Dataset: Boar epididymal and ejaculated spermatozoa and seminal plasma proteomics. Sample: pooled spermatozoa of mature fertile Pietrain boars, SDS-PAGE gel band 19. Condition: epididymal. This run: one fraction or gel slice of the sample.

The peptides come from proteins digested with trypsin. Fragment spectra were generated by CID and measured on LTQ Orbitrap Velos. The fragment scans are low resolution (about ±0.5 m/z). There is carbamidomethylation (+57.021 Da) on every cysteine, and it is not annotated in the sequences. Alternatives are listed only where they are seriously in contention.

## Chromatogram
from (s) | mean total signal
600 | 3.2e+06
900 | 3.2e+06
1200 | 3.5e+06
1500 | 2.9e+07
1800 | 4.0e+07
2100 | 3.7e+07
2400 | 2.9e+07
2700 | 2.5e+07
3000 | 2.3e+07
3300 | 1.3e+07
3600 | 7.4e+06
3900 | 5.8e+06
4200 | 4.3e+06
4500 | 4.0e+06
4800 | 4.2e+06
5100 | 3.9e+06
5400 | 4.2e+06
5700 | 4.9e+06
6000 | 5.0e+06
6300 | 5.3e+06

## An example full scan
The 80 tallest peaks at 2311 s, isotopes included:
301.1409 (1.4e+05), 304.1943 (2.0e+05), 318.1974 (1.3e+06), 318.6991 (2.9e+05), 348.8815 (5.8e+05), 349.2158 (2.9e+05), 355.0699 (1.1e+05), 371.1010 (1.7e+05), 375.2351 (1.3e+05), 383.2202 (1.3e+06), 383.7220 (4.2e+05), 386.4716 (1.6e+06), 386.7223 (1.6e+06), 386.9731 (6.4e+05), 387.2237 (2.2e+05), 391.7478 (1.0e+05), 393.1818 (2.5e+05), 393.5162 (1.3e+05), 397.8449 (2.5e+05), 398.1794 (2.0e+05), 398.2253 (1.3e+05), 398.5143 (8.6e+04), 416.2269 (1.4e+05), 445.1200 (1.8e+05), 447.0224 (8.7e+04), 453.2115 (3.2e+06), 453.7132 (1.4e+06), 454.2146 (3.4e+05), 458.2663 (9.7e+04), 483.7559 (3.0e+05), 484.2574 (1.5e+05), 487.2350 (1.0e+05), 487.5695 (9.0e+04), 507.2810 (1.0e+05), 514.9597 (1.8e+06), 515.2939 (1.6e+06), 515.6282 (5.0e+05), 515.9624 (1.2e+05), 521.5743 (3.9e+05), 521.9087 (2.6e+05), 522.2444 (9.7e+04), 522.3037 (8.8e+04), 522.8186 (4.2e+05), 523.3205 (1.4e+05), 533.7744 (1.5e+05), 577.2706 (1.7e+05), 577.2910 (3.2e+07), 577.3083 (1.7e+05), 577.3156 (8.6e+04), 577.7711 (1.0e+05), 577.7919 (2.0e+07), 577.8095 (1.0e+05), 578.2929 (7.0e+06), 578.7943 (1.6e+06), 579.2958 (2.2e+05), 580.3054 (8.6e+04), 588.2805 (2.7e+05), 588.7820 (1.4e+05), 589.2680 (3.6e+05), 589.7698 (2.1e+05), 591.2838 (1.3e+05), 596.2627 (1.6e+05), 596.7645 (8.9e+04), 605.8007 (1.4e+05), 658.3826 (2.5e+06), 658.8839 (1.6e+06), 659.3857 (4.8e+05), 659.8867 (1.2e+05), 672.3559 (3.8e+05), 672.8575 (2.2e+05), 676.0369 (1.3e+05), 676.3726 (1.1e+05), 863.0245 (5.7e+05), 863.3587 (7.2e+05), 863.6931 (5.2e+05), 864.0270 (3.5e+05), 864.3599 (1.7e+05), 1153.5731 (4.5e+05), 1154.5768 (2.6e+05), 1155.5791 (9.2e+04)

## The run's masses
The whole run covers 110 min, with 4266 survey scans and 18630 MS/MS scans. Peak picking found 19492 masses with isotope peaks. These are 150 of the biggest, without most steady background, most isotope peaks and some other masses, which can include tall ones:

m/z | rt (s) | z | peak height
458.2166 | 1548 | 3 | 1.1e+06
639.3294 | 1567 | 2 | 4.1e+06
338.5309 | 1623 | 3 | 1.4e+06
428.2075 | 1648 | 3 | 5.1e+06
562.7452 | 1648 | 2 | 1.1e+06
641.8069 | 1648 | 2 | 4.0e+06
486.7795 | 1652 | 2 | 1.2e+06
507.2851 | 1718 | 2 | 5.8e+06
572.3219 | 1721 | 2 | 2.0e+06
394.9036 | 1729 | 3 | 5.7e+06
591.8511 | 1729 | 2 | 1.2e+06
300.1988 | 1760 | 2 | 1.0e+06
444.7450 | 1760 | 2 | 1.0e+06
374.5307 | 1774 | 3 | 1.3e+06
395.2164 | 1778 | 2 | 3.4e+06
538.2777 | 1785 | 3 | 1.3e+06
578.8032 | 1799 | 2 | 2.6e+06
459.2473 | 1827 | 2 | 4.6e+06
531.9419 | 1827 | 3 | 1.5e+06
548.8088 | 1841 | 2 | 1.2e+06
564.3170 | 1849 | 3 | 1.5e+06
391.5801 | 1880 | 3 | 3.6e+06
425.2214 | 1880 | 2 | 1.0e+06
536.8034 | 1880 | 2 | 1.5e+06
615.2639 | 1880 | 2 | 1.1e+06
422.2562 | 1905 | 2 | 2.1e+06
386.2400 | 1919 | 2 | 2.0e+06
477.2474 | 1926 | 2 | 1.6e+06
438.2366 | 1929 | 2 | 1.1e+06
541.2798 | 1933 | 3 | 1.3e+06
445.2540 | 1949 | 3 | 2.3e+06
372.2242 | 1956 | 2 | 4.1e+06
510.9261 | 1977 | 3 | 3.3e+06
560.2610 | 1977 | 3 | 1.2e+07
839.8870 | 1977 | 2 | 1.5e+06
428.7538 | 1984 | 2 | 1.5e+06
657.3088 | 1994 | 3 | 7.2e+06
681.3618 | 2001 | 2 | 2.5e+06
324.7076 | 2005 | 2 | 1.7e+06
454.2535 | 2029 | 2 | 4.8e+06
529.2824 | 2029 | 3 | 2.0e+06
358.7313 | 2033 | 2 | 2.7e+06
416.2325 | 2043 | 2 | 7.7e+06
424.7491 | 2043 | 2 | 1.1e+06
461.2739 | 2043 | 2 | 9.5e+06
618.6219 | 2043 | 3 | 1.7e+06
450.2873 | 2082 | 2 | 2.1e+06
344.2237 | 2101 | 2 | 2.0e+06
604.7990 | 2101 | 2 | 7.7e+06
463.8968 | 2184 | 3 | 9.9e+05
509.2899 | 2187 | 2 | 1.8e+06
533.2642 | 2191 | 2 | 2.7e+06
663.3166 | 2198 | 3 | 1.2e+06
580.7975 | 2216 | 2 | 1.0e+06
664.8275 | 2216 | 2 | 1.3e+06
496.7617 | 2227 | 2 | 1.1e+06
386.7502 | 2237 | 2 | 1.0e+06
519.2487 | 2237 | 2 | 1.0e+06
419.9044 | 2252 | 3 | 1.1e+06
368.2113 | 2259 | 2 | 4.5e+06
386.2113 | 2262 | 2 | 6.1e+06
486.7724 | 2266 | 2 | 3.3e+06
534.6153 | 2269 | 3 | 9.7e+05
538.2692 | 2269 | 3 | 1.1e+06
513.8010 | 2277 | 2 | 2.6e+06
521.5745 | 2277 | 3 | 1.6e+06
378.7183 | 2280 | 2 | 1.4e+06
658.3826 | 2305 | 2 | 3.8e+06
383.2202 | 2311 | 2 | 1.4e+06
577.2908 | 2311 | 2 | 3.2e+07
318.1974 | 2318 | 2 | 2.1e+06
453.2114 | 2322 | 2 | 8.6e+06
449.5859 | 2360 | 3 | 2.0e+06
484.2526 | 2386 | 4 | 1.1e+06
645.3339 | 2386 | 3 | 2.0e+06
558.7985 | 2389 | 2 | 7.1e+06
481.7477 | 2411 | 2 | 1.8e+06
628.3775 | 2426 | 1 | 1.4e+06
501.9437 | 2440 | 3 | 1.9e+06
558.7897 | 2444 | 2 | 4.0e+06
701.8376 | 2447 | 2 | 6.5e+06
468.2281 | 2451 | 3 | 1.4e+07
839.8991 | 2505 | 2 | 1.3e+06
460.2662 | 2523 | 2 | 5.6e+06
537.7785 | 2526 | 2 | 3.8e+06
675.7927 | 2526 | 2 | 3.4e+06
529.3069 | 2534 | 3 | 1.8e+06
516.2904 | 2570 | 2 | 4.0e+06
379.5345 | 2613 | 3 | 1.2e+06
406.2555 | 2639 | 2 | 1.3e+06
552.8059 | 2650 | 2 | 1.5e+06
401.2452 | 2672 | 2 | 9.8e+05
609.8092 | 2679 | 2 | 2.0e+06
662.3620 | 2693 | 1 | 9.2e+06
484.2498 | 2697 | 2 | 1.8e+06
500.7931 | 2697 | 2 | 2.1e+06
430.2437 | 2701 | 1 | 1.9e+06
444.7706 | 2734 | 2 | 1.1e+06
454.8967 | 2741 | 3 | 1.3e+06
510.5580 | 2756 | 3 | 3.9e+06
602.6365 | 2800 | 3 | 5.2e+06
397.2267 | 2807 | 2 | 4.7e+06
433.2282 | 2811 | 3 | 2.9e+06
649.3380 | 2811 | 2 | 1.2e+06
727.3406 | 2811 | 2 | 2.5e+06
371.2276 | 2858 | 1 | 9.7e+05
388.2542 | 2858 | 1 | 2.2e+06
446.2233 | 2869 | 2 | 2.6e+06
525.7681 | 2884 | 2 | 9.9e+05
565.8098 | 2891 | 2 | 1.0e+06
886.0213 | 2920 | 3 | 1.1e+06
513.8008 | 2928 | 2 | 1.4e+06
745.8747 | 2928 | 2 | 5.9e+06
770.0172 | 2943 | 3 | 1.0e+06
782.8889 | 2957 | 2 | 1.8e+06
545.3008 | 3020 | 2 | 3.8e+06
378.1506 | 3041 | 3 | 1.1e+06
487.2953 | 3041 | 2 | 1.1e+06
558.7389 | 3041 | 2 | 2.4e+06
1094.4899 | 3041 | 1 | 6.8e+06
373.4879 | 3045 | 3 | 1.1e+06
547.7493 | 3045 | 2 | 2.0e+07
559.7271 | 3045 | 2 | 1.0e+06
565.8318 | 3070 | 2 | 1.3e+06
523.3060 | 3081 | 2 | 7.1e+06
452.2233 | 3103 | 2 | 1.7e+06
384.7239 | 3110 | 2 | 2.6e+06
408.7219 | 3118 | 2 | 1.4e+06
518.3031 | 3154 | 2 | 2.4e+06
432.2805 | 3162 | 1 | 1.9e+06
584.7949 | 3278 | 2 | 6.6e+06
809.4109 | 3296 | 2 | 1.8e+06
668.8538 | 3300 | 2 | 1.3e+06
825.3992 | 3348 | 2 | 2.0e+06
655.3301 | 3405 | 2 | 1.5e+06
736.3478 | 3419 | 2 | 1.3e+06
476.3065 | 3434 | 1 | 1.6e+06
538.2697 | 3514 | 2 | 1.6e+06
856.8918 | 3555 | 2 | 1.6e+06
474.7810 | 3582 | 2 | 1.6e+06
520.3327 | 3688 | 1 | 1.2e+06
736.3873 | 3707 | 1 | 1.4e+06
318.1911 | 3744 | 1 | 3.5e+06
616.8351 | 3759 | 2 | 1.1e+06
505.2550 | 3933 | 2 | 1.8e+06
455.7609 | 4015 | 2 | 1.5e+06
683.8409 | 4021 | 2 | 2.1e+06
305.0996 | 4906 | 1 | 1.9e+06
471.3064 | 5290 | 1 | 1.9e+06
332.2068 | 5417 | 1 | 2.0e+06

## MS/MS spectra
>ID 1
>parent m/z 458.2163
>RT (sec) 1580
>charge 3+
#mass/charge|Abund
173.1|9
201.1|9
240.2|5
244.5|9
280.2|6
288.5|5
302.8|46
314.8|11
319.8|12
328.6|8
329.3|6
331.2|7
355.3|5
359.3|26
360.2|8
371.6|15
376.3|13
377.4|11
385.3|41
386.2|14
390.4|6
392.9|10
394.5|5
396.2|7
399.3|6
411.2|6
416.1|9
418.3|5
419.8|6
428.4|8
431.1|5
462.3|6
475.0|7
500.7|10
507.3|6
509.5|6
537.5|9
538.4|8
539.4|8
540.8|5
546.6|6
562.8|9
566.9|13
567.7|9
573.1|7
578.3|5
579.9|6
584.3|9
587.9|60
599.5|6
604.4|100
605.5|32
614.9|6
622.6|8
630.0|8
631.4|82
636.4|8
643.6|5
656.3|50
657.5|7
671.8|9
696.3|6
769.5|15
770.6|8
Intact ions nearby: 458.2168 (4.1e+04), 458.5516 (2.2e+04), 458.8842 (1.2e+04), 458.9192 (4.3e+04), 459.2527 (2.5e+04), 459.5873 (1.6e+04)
Labelled peaks:
507.3  y4
604.4  y5 +P
302.8  y5^2
359.3  y6^2 +L
416.1  y7^2 +I
539.4  y9^2 +CS
636.4  y11^2 +HG
656.3  b6
328.6  b6^2
769.5  b7 +L
385.3  b7^2
418.3  y3-H2O
319.8  b6-H2O^2
376.3  b7-H2O^2
605.5  y5 isotope
657.5  b6 isotope
770.6  b7 isotope
Candidates, best first:
  THGCSILPAECK [confident]
From: Beta-defensin 33 (A0A4X1VSG1)

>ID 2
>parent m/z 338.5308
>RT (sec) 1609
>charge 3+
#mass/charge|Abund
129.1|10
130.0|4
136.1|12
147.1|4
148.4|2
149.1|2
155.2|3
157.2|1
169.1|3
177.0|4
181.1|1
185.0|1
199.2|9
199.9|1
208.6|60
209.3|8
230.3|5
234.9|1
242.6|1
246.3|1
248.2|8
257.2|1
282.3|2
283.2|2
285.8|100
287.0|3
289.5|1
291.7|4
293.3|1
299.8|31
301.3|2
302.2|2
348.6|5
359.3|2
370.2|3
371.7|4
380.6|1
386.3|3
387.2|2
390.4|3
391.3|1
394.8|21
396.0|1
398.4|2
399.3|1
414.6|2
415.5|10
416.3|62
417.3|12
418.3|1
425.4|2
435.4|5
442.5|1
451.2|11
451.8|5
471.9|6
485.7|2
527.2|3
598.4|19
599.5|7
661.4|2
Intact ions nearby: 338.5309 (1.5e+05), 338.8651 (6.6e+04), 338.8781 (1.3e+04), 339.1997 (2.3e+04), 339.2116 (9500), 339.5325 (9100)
Labelled peaks:
147.1  y1 +K
248.2  y2 +T
416.3  y4 +PA
208.6  y4^2
415.5  y7^2 +HYL
471.9  y8^2 +L
598.4  b5
299.8  b5^2
129.1  y1-H2O
302.2  y3-NH3
136.1  imm. Y
417.3  y4 isotope
599.5  b5 isotope
Candidates, best first:
  ALHYLPATK [confident]
From: Amine oxidase (IL4I1, A0A8D0TQD1)

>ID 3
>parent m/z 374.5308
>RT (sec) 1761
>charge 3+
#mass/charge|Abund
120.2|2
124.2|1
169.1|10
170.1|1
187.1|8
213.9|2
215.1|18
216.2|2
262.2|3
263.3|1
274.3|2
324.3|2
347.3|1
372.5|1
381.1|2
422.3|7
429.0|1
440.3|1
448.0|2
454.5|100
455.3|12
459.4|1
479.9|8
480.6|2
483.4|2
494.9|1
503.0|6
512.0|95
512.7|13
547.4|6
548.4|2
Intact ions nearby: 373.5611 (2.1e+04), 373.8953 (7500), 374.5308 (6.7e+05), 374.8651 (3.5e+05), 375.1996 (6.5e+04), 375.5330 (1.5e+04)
Labelled peaks:
547.4  y4
274.3  y4^2
454.5  y7^2 +FNV
512.0  y8^2 +D
215.1  b2 +VD
187.1  a2
548.4  y4 isotope
Candidates, best first:
  VDFNVPM(+15.99)KR [confident]
From: Phosphoglycerate kinase 2 (PGK2, Q6RI85)

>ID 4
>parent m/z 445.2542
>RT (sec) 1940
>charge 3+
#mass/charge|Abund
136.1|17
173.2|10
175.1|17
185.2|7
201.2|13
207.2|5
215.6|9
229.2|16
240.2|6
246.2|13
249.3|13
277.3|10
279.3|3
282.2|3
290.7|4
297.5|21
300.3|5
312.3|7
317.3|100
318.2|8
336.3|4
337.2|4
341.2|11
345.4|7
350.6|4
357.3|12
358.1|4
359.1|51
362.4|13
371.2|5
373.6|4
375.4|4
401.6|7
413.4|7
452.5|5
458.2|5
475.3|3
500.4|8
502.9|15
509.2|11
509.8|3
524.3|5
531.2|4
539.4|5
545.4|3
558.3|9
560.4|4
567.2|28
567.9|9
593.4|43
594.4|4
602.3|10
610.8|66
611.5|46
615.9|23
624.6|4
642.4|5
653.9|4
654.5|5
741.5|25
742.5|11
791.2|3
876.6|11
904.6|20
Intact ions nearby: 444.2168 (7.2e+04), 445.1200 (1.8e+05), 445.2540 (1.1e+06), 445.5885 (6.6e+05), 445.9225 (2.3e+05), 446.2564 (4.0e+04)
Labelled peaks:
175.1  y1 +R
246.2  y2 +A
317.3  y3 +A
215.6  y4^2 +L
593.4  y5 +Y
297.5  y5^2
876.6  y8 +PSV
502.9  y9^2 +K
567.2  y10^2 +E
610.8  y11^2 +S
201.2  b2 +IS
642.4  b6
741.5  b7 +V
371.2  b7^2
904.6  b8 +Y
509.2  b9^2 +L
300.3  y3-NH3
312.3  b3-H2O
362.4  b7-H2O^2
173.2  a2
136.1  imm. Y
594.4  y5 isotope
742.5  b7 isotope
Candidates, best first:
  ISEKPSVYLAAR [confident]
From: Cylicin N-terminal domain-containing protein (A0A8D1BR30)

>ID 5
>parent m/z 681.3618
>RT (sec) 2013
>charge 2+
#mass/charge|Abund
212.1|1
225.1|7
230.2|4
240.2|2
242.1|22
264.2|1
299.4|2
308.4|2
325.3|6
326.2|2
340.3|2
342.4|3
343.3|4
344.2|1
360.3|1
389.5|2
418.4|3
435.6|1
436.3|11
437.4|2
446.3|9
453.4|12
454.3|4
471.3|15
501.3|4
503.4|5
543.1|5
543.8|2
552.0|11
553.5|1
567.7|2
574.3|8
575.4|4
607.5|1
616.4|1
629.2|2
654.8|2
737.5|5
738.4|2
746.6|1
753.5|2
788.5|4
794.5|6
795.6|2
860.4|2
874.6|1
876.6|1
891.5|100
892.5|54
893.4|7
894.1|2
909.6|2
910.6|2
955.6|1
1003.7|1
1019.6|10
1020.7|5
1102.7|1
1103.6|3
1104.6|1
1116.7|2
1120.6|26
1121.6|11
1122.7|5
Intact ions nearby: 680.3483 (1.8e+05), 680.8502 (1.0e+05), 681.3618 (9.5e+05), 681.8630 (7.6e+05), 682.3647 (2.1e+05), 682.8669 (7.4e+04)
Labelled peaks:
503.4  y4
574.3  y5 +A
737.5  y6 +Y
794.5  y7 +G
891.5  y8 +P
446.3  y8^2
1019.6  y9 +Q
1120.6  y10 +T
242.1  b2 +IQ
343.3  b3 +T
471.3  b4 +Q
788.5  b7 +PGY
501.3  y9-H2O^2
1103.6  y10-NH3
552.0  y10-H2O^2
225.1  b2-NH3
325.3  b3-H2O
453.4  b4-H2O
575.4  y5 isotope
738.4  y6 isotope
795.6  y7 isotope
892.5  y8 isotope
1020.7  y9 isotope
1104.6  y10-NH3 isotope
1121.6  y10 isotope
Candidates, best first:
  IQTQPGYANTLR [confident]
From: Solute carrier family 25 member 3 (SLC25A3, A0A287BGP7)

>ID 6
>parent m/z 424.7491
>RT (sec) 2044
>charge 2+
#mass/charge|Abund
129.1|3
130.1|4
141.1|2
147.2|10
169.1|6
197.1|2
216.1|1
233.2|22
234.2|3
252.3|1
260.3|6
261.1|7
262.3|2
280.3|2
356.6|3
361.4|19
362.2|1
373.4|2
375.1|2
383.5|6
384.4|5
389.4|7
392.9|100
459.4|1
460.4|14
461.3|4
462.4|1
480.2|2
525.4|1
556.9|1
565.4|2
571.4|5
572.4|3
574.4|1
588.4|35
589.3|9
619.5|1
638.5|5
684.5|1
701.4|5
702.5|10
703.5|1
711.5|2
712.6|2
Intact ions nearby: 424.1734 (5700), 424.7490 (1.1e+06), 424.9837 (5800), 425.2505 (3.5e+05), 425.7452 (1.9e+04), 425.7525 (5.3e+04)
Labelled peaks:
147.2  y1 +K
260.3  y2 +I
460.4  y4 +SL
588.4  y5 +Q
701.4  y6 +L
261.1  b2 +M(+15.99)L
589.3  b5 +QSL
702.5  b6 +I
129.1  y1-H2O
130.1  y1-NH3
233.2  a2
361.4  a3
461.3  y4 isotope
703.5  b6 isotope
Candidates, best first:
  M(+15.99)LQSLIK [confident]
From: ATP synthase membrane subunit 6.8PL (A0A8D0MQ61)

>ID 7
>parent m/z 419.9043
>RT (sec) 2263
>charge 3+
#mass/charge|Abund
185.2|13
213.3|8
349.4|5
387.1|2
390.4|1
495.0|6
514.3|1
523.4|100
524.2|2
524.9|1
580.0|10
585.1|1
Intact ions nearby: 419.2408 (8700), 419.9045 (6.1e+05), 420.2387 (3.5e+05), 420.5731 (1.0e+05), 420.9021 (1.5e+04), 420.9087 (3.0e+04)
Labelled peaks:
495.0  y8^2
523.4  y9^2 +G
580.0  y10^2 +L
213.3  b2 +VL
185.2  a2
Candidates, best first:
  VLGPCSDILKR [probable]
From: cAMP-dependent protein kinase type I-alpha regulatory subunit (PRKAR1A, P07802)

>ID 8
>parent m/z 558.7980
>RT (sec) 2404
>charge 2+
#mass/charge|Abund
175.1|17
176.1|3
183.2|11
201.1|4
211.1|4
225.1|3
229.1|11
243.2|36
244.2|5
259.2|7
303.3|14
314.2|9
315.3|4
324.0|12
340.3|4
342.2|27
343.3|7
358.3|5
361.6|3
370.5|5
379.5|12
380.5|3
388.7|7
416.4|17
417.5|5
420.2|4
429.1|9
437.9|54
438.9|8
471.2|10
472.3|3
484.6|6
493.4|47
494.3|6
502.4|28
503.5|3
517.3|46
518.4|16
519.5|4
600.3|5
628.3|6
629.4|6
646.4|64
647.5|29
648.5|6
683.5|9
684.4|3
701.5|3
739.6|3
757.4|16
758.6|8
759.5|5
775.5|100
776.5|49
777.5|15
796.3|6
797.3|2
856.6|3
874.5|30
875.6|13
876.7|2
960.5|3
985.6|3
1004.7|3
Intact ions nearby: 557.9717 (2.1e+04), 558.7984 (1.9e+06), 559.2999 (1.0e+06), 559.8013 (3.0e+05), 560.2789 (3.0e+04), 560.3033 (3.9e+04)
Labelled peaks:
175.1  y1 +R
303.3  y2 +K
416.4  y3 +L
517.3  y4 +T
259.2  y4^2
646.4  y5 +E
775.5  y6 +E
874.5  y7 +V
437.9  y7^2
502.4  y8^2 +E
243.2  b2 +(+42.01)-AE
342.2  b3 +V
471.2  b4 +E
600.3  b5 +E
701.5  b6 +T
757.4  y6-H2O
379.5  y6-H2O^2
856.6  y7-H2O
985.6  y8-H2O
493.4  y8-H2O^2
225.1  b2-H2O
683.5  b6-H2O
796.3  b7-H2O
314.2  a3
324.0  y5^2 or b3-H2O
417.5  y3 isotope
472.3  b4 isotope
518.4  y4 isotope
647.5  y5 isotope
684.4  b6-H2O isotope
758.6  y6-H2O isotope
776.5  y6 isotope
797.3  b7-H2O isotope
875.6  y7 isotope
Candidates, best first:
  (+42.01)-AEVEETLKR [confident]
From: Dynein light chain roadblock-type 2 (DYNLRB2, A0A8D0JX90)

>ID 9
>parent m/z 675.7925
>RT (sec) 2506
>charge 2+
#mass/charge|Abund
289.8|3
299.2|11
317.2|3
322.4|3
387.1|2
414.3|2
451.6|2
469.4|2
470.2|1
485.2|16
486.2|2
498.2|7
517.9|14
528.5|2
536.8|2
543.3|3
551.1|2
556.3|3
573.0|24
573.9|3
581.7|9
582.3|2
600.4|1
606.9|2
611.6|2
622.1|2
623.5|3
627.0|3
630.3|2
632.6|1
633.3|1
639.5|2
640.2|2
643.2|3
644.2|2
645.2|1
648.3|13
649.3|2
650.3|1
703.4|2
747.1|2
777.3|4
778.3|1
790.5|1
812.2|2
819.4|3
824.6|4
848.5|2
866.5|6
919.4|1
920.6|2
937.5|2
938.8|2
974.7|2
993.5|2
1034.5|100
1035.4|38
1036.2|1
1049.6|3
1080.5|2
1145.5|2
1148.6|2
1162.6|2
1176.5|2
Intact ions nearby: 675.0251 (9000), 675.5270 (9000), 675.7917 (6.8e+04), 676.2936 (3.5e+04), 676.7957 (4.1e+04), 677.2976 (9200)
Labelled peaks:
322.4  y2 +FR
485.2  y3 +Y
648.3  y4 +Y
777.3  y5 +E
937.5  y6 +C
1034.5  y7 +P
517.9  y7^2
581.7  y8^2 +Q
317.2  b3 +STQ
414.3  b4 +P
866.5  b7 +CEY
1176.5  b9 +YF
573.0  y8-H2O^2
299.2  b3-H2O
556.3  b5-H2O
486.2  y3 isotope
649.3  y4 isotope
778.3  y5 isotope
1035.4  y7 isotope
Candidates, best first:
  STQPCEYYFR [confident]
From: Cytochrome c oxidase subunit (COX6B2, A0A8D0ZCX2)

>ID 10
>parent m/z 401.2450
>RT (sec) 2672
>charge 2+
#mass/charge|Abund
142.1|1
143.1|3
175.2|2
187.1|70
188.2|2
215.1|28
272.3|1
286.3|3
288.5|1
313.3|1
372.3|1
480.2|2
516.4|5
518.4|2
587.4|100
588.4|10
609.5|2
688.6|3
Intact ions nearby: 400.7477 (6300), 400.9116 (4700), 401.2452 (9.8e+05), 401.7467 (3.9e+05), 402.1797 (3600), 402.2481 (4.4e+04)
Labelled peaks:
175.2  y1 +R
516.4  y4 +DII
587.4  y5 +A
215.1  b2 +TI
286.3  b3 +A
187.1  a2
588.4  y5 isotope
Candidates, best first:
  TIADIIR [probable]
From: T-complex protein 1 subunit gamma (A0A480WDC3)

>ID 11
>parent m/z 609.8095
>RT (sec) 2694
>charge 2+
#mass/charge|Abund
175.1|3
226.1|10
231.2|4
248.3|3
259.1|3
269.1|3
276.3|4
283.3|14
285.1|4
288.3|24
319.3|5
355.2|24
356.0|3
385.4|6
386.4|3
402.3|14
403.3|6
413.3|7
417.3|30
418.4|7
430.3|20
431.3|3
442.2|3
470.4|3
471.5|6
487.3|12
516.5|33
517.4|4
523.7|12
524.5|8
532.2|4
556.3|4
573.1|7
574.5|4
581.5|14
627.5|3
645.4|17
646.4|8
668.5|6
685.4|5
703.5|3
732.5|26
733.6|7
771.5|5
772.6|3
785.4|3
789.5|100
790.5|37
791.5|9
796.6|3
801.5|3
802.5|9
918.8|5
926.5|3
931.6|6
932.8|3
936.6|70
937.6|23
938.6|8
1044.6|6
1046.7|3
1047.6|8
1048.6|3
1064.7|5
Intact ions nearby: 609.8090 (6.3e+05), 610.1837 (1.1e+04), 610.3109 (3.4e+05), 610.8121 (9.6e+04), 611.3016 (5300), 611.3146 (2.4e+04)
Labelled peaks:
175.1  y1 +R
288.3  y2 +L
417.3  y3 +E
516.5  y4 +V
645.4  y5 +E
732.5  y6 +S
789.5  y7 +G
936.6  y8 +F
1064.7  y9 +Q
581.5  y10^2 +P
283.3  b3 +GPQ
430.3  b4 +F
487.3  b5 +G
703.5  b7 +SE
802.5  b8 +V
931.6  b9 +E
1044.6  b10 +L
627.5  y5-H2O
771.5  y7-H2O
1047.6  y9-NH3
413.3  b4-NH3
470.4  b5-NH3
556.3  b6-H2O
685.4  b7-H2O
785.4  b8-NH3
402.3  a4
418.4  y3 isotope
431.3  b4 isotope
517.4  y4 isotope
646.4  y5 isotope
733.6  y6 isotope
772.6  y7-H2O isotope
790.5  y7 isotope
937.6  y8 isotope
1048.6  y9-NH3 isotope
Candidates, best first:
  GPQFGSEVELR [confident]
From: Angiotensin-converting enzyme (ACE, F1RRW5)

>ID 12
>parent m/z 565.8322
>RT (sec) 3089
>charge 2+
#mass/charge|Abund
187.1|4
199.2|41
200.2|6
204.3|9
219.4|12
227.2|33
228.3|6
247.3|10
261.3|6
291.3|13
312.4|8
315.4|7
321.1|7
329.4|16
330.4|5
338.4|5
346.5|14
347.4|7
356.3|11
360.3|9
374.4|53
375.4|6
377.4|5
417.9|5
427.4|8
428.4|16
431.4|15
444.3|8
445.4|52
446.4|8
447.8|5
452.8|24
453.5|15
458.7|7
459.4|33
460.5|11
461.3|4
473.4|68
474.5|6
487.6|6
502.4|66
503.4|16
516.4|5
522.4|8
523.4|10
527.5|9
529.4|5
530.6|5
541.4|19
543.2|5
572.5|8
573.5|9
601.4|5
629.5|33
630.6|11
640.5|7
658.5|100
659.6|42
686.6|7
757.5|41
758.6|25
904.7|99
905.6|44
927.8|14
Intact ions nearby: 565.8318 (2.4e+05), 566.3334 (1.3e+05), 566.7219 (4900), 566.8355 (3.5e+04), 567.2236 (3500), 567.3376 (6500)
Labelled peaks:
204.3  y2 +GK
291.3  y3 +S
445.4  y5 +PG
502.4  y6 +G
658.5  y8 +VG
757.5  y9 +V
904.7  y10 +F
452.8  y10^2
227.2  b2 +II
374.4  b3 +F
473.4  b4 +V
572.5  b5 +V
629.5  b6 +G
686.6  b7 +G
927.8  b10 +PGS
187.1  y2-NH3
427.4  y5-H2O
541.4  y7-H2O
640.5  y8-H2O
199.2  a2
346.5  a3
375.4  b3 isotope
446.4  y5 isotope
474.5  b4 isotope
503.4  y6 isotope
630.6  b6 isotope
659.6  y8 isotope
758.6  y9 isotope
905.6  y10 isotope
Candidates, best first:
  IIFVVGGPGSGK [confident]
From: Adenylate kinase isoenzyme 1 (AK1, P00571)

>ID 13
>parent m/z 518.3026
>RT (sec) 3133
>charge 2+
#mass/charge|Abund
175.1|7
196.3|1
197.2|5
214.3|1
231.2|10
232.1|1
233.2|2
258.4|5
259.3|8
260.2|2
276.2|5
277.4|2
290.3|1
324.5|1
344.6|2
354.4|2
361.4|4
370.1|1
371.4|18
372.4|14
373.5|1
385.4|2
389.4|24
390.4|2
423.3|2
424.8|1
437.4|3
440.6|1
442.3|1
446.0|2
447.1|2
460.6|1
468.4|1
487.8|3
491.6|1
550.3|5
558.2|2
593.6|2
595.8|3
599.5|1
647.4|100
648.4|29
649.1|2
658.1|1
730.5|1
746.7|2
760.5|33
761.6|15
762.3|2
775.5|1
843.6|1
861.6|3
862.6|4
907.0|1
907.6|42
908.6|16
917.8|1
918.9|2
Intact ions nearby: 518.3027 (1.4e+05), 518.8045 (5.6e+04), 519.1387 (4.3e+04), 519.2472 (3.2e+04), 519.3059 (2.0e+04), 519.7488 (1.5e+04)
Labelled peaks:
175.1  y1 +R
437.4  y3 +FD
550.3  y4 +L
647.4  y5 +P
760.5  y6 +L
907.6  y7 +F
276.2  b2 +KF
389.4  b3 +L
746.7  b6 +PLF
861.6  b7 +D
258.4  b2-H2O
259.3  b2-NH3
371.4  b3-H2O
361.4  a3
390.4  b3 isotope
648.4  y5 isotope
761.6  y6 isotope
908.6  y7 isotope
Candidates, best first:
  KFLPLFDR [confident]
From: 10 kDa heat shock protein, mitochondrial (A0A8D1CMS5)

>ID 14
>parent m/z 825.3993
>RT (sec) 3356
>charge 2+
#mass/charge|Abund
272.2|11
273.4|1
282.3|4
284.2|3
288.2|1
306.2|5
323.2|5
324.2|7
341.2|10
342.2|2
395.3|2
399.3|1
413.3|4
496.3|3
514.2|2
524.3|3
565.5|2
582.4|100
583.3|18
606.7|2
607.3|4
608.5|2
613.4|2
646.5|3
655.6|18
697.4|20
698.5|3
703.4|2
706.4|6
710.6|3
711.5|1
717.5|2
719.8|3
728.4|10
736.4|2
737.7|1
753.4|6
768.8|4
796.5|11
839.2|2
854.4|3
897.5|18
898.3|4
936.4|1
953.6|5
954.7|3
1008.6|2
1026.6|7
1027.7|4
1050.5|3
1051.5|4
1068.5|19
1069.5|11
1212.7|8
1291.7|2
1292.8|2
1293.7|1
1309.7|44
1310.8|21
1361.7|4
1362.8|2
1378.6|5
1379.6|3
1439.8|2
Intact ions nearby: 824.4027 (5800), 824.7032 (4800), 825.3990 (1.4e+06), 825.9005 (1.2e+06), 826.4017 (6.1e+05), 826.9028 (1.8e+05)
Labelled peaks:
272.2  y2 +PR
582.4  y5 +PNV
697.4  y6 +D
796.5  y7 +V
897.5  y8 +T
1026.6  y9 +E
1212.7  y10 +W
1309.7  y11 +P
655.6  y11^2
719.8  y12^2 +E
341.2  b3 +NPE
753.4  b6 +PWE
854.4  b7 +T
953.6  b8 +V
1068.5  b9 +D
1378.6  b12 +PNV
565.5  y5-NH3
1008.6  y9-H2O
1291.7  y11-H2O
1292.8  y11-NH3
323.2  b3-H2O
324.2  b3-NH3
607.3  b5-NH3
736.4  b6-NH3
936.4  b8-NH3
1050.5  b9-H2O
1051.5  b9-NH3
1361.7  b12-NH3
583.3  y5 isotope
608.5  b5-NH3 isotope
698.5  y6 isotope
898.3  y8 isotope
954.7  b8 isotope
1027.7  y9 isotope
1069.5  b9 isotope
1293.7  y11-NH3 isotope
1310.8  y11 isotope
1362.8  b12-NH3 isotope
1379.6  b12 isotope
Candidates, best first:
  NPEPWETVDPNVPR [confident]
From: Normal mucosa of esophagus-specific gene 1 protein (A0A8D1GCT8)

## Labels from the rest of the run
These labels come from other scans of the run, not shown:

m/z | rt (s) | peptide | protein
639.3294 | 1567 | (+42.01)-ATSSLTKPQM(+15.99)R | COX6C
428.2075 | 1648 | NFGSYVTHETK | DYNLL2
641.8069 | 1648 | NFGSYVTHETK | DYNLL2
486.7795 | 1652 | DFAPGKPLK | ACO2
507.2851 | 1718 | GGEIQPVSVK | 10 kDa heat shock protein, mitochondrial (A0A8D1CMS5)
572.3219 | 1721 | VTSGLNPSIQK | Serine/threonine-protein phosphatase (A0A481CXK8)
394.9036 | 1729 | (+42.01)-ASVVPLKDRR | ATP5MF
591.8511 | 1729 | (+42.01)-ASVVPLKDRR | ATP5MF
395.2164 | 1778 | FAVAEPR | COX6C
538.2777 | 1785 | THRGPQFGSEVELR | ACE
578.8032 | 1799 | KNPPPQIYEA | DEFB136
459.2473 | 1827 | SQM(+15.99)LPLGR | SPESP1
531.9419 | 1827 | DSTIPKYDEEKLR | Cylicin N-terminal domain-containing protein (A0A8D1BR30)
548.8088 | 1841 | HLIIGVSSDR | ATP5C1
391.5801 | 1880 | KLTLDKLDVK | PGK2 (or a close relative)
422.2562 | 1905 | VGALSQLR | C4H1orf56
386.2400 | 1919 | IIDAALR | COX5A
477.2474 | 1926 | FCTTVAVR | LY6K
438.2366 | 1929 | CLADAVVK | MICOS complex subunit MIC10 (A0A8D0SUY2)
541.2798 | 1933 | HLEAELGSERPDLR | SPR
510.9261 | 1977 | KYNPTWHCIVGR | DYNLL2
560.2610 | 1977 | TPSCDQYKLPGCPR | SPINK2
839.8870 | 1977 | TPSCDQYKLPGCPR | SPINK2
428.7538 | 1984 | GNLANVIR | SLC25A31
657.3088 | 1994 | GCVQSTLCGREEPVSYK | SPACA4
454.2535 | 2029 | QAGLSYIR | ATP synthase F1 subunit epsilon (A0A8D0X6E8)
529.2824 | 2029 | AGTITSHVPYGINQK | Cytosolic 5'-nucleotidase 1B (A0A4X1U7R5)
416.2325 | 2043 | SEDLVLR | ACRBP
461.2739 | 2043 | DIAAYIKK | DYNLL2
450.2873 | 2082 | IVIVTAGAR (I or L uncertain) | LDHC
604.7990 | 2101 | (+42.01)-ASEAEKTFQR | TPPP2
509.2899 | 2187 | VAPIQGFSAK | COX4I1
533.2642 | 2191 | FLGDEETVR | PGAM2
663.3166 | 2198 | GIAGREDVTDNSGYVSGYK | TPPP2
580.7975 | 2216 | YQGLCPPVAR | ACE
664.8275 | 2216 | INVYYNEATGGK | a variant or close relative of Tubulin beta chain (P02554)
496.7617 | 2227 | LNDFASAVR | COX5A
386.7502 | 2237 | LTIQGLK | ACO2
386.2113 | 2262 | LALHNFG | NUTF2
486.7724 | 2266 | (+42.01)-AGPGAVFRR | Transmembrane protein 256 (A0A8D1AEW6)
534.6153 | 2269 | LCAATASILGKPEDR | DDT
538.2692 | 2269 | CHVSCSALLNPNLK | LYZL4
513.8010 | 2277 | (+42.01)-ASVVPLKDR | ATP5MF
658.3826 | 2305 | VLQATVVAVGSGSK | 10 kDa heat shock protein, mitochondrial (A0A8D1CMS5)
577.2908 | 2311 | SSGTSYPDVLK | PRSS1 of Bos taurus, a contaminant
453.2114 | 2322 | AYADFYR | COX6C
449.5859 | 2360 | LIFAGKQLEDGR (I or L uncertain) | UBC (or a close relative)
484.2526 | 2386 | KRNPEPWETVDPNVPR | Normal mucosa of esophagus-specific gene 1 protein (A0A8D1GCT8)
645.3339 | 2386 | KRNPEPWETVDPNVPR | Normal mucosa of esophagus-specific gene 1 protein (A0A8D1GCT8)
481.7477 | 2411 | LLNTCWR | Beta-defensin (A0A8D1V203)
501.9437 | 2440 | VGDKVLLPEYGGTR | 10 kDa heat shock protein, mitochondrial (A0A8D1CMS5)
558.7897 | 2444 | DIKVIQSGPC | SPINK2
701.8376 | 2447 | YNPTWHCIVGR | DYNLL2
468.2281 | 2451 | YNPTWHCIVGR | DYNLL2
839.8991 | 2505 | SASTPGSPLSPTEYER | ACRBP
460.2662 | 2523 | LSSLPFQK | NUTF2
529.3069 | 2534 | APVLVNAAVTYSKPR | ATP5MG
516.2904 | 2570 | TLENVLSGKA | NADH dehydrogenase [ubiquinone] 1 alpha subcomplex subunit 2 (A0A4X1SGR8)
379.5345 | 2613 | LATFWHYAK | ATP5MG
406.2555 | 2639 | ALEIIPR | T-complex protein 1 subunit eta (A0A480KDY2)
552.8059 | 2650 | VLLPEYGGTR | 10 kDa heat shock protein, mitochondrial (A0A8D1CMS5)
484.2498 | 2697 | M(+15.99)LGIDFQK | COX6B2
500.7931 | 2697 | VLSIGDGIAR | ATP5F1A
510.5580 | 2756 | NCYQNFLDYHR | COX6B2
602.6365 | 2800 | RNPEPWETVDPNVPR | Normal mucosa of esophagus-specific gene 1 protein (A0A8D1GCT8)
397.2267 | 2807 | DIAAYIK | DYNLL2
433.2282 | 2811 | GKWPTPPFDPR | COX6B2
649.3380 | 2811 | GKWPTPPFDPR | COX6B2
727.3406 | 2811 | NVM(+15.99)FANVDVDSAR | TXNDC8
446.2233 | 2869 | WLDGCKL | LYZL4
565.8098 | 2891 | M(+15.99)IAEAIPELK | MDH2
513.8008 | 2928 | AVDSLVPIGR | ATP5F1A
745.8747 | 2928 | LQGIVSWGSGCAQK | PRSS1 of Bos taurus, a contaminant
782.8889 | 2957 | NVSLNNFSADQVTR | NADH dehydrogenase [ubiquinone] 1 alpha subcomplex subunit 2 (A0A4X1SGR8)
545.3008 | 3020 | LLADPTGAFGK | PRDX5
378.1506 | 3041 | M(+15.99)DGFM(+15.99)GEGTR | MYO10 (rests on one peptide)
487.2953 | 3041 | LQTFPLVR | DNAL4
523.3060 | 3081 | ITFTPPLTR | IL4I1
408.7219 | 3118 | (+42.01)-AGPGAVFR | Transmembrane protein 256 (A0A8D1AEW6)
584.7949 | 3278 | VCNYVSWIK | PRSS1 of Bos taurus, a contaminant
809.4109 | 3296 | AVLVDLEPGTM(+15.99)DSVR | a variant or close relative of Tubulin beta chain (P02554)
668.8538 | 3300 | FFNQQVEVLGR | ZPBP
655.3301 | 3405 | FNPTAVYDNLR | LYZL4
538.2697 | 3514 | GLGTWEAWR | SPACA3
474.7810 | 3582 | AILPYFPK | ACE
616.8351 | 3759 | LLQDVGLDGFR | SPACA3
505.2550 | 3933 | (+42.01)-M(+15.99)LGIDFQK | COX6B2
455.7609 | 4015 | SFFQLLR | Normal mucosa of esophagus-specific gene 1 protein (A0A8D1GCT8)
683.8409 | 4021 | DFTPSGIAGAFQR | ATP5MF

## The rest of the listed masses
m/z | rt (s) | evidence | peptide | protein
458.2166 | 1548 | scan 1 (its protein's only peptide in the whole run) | THGCSILPAECK | Beta-defensin 33 (A0A4X1VSG1) (rests on one peptide)
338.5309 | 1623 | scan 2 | ALHYLPATK | IL4I1
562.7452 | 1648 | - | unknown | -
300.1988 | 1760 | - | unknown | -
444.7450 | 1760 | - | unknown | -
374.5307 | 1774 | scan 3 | VDFNVPM(+15.99)KR | PGK2
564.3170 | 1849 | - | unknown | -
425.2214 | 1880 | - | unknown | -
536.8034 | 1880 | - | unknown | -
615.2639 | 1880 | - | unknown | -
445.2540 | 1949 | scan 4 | ISEKPSVYLAAR | Cylicin N-terminal domain-containing protein (A0A8D1BR30)
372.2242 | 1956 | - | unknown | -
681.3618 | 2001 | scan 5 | IQTQPGYANTLR | SLC25A3
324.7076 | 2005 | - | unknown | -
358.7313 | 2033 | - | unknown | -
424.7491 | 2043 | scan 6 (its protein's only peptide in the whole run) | M(+15.99)LQSLIK | ATP synthase membrane subunit 6.8PL (A0A8D0MQ61) (rests on one peptide)
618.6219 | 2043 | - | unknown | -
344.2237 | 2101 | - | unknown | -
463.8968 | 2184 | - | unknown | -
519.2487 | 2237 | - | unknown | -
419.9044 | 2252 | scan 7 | VLGPCSDILKR | PRKAR1A
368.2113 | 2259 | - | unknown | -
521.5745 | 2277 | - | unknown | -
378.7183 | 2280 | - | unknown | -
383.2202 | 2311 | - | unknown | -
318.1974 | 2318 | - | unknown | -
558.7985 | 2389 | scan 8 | (+42.01)-AEVEETLKR | DYNLRB2
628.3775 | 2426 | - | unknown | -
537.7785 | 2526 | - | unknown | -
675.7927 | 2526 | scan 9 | STQPCEYYFR | COX6B2
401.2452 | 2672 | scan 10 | TIADIIR | T-complex protein 1 subunit gamma (A0A480WDC3)
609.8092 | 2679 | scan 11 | GPQFGSEVELR | ACE
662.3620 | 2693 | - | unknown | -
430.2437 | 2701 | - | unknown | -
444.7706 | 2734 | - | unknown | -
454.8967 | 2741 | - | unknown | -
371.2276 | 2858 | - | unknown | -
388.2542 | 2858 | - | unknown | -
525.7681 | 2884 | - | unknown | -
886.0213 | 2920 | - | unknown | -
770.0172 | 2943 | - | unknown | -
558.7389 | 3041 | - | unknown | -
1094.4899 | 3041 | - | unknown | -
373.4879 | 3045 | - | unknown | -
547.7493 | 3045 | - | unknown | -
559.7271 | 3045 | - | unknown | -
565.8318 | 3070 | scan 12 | IIFVVGGPGSGK | AK1
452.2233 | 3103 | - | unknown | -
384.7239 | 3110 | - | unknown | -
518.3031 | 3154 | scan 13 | KFLPLFDR | 10 kDa heat shock protein, mitochondrial (A0A8D1CMS5)
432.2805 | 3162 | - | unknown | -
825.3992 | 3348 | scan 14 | NPEPWETVDPNVPR | Normal mucosa of esophagus-specific gene 1 protein (A0A8D1GCT8)
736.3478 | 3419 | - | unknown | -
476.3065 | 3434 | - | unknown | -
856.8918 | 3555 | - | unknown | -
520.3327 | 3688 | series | probably a PEG-type polymer or detergent, one of a series 44.026 Da apart in neutral mass | -
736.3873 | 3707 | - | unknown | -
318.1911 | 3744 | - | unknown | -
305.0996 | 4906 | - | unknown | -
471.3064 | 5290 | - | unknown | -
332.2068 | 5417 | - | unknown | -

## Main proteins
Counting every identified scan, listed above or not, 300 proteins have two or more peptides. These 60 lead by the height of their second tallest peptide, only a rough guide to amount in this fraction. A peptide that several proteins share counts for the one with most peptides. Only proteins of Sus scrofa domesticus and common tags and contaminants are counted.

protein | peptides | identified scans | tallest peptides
Dynein light chain (DYNLL2, A0A4X1SKB8) | 15 | 197 | 1.4e+07 9.5e+06 5.1e+06
Serine protease 1 (PRSS1, P00760, Bos taurus), a common contaminant | 12 | 125 | 3.2e+07 6.6e+06 5.9e+06
Nuclear transport factor 2 (NUTF2, A0A8D0IEK3) | 4 | 21 | 6.1e+06 5.6e+06 1.4e+05
Cytochrome c oxidase subunit 6C (COX6C, A1XQT2) | 7 | 47 | 8.6e+06 4.1e+06 3.4e+06
Serine protease inhibitor Kazal-type 1 (SPINK2, A0A4X1TSF7) | 4 | 56 | 1.2e+07 4.0e+06 5.4e+05
10 kDa heat shock protein, mitochondrial (A0A8D1CMS5) | 12 | 82 | 5.8e+06 3.8e+06 2.4e+06
Cytochrome c oxidase subunit (COX6B2, A0A8D0ZCX2) | 11 | 117 | 3.9e+06 3.4e+06 2.9e+06
ATP synthase F(0) complex subunit f, mitochondrial (ATP5MF, Q95339) | 5 | 37 | 5.7e+06 2.6e+06 2.1e+06
Normal mucosa of esophagus-specific gene 1 protein (A0A8D1GCT8) | 10 | 115 | 5.2e+06 2.0e+06 2.0e+06
Polyubiquitin-C (UBC, P0CG68) (or a close relative) | 8 | 52 | 5.4e+06 2.0e+06 5.0e+05
NADH dehydrogenase [ubiquinone] 1 alpha subcomplex subunit 2 (A0A4X1SGR8) | 8 | 42 | 4.0e+06 1.8e+06 9.2e+05
Angiotensin-converting enzyme (ACE, F1RRW5) | 13 | 76 | 2.0e+06 1.6e+06 1.3e+06
Lysozyme like 4 (LYZL4, A0A8D1GZ77) | 7 | 56 | 2.6e+06 1.5e+06 1.1e+06
Cylicin N-terminal domain-containing protein (A0A8D1BR30) | 5 | 36 | 2.3e+06 1.5e+06 3.5e+05
Amine oxidase (IL4I1, A0A8D0TQD1) | 18 | 91 | 7.1e+06 1.4e+06 9.1e+05
ATP synthase F(1) complex subunit alpha, mitochondrial (ATP5F1A, P80021) | 21 | 90 | 2.1e+06 1.4e+06 1.2e+06
Transmembrane protein 256 (A0A8D1AEW6) | 5 | 15 | 3.3e+06 1.4e+06 1.4e+05
Acrosin-binding protein (ACRBP, Q29016) | 16 | 95 | 7.7e+06 1.3e+06 7.8e+05
Tubulin beta chain (P02554) | 14 | 90 | 1.8e+06 1.3e+06 4.7e+05
Phosphoglycerate kinase 2 (PGK2, Q6RI85) | 18 | 71 | 3.6e+06 1.3e+06 5.8e+05
Tubulin polymerization promoting protein family member 2 (TPPP2, A0A8D0QLY7) | 13 | 68 | 7.7e+06 1.2e+06 6.9e+05
ATP synthase F(0) complex subunit g, mitochondrial (ATP5MG, A0A287A725) | 4 | 36 | 1.8e+06 1.2e+06 3.3e+05
Sperm acrosome membrane-associated protein 3 (SPACA3, A0A8D0NQ40) | 6 | 31 | 1.6e+06 1.1e+06 2.3e+05
Cytochrome c oxidase subunit 5A, mitochondrial (COX5A, A0A4X1TPC0) | 5 | 29 | 2.0e+06 1.1e+06 8.2e+05
Aconitate hydratase, mitochondrial (ACO2, P16276) | 10 | 46 | 1.2e+06 1.0e+06 6.2e+05
Peroxiredoxin-5 (PRDX5, A0A8D1M4N8) | 15 | 108 | 3.8e+06 9.2e+05 9.0e+05
ADP/ATP translocase (SLC25A31, F1RRA6) | 12 | 39 | 1.5e+06 8.4e+05 6.5e+05
Adenylate kinase isoenzyme 1 (AK1, P00571) | 7 | 37 | 1.3e+06 8.0e+05 3.7e+05
Zona pellucida-binding protein 1 (ZPBP, Q29108) | 6 | 25 | 1.3e+06 7.6e+05 3.2e+05
Calicin (CCIN, F1ST87) | 12 | 45 | 9.1e+05 7.4e+05 7.2e+05
RAB2A, member RAS oncogene family (RAB2A, A0A0B8RSC2) | 13 | 72 | 1.3e+06 7.3e+05 3.2e+05
Phosphoglycerate mutase (PGAM2, B5KJG2) | 8 | 36 | 2.7e+06 7.2e+05 7.1e+05
Calcium-binding tyrosine phosphorylation-regulated protein (CABYR, A0A8D1GE00) | 3 | 6 | 8.1e+05 7.2e+05 2.0e+04
Dynein light chain roadblock-type 2 (DYNLRB2, A0A8D0JX90) | 6 | 35 | 7.1e+06 7.1e+05 3.6e+05
ATP synthase membrane subunit k (ATP5MK, A0A4X1TN07) | 4 | 22 | 8.6e+05 7.1e+05 1.9e+05
Macrophage migration inhibitory factor (MIF, P80928) | 2 | 18 | 7.8e+05 6.6e+05
Trifunctional enzyme subunit alpha, mitochondrial (HADHA, Q29554) | 13 | 34 | 7.5e+05 6.1e+05 3.5e+05
Thioredoxin domain-containing protein 8 (TXNDC8, A0A8D0J108) | 11 | 52 | 2.5e+06 6.0e+05 5.9e+05
T-complex protein 1 subunit gamma (A0A480WDC3) | 9 | 23 | 9.8e+05 5.7e+05 1.5e+05
F-actin-capping protein subunit beta (CAPZB, A0PFK7) | 11 | 40 | 8.6e+05 5.5e+05 3.6e+05
Vesicle associated membrane protein 3 (VAMP3, A0A287BEC7) | 3 | 22 | 8.7e+05 5.5e+05 4.4e+05
T-complex protein 1 subunit eta (A0A480KDY2) | 13 | 45 | 1.3e+06 5.3e+05 4.2e+05
Tubulin alpha-1B chain (TUBA1B, Q2XVP4) | 8 | 33 | 5.4e+05 5.3e+05 1.7e+05
cAMP-dependent protein kinase type II-alpha regulatory subunit (PRKAR2A, C1PIG4) | 9 | 26 | 7.1e+05 5.3e+05 1.9e+05
Cytochrome c (CYCS, P62895) | 12 | 45 | 9.7e+05 5.2e+05 4.9e+05
Citrate synthase, mitochondrial (CS, P00889) | 4 | 10 | 5.3e+05 5.1e+05 1.8e+05
Lactadherin (MFGE8, P79385) | 7 | 30 | 5.6e+05 5.0e+05 2.2e+05
L-lactate dehydrogenase (LDHAL6B, A0A0K0KW08) | 11 | 36 | 6.7e+05 4.9e+05 2.6e+05
Sperm acrosome associated 4 (SPACA4, D5K890) | 8 | 47 | 7.2e+06 4.8e+05 4.1e+05
D-dopachrome decarboxylase (DDT, A0A8W4FG18) | 8 | 42 | 9.7e+05 4.8e+05 4.7e+05
Sperm equatorial segment protein 1 (SPESP1, A0A8D1HK53) | 5 | 25 | 4.6e+06 4.7e+05 4.3e+05
ATP synthase subunit beta (ATP5F1B, K7GLT8) | 16 | 78 | 9.6e+05 4.6e+05 4.3e+05
Solute carrier family 2, facilitated glucose transporter member 3 (SLC2A3, O62787) | 5 | 13 | 5.4e+05 4.6e+05 1.6e+05
Heat shock 70 kDa protein 1-like (HSPA1L, A5A8V7) | 14 | 50 | 6.1e+05 4.5e+05 3.5e+05
ADP/ATP translocase 3 (SLC25A6, Q6QRN9) | 7 | 24 | 4.7e+05 4.5e+05 4.1e+05
Profilin (PFN3, K4IWU4) | 7 | 25 | 5.5e+05 4.4e+05 3.3e+05
Malate dehydrogenase, mitochondrial (MDH2, P00346) | 16 | 58 | 1.0e+06 4.3e+05 4.0e+05
ATP synthase peripheral stalk subunit OSCP, mitochondrial (ATP5PO, Q2EN81) | 5 | 26 | 8.4e+05 4.3e+05 2.7e+05
ATP synthase subunit b (A0A4X1TA12) | 3 | 12 | 4.5e+05 4.1e+05 1.5e+05
Trifunctional enzyme subunit beta, mitochondrial (HADHB, A0A8D1ME30) | 6 | 23 | 8.1e+05 4.0e+05 3.5e+05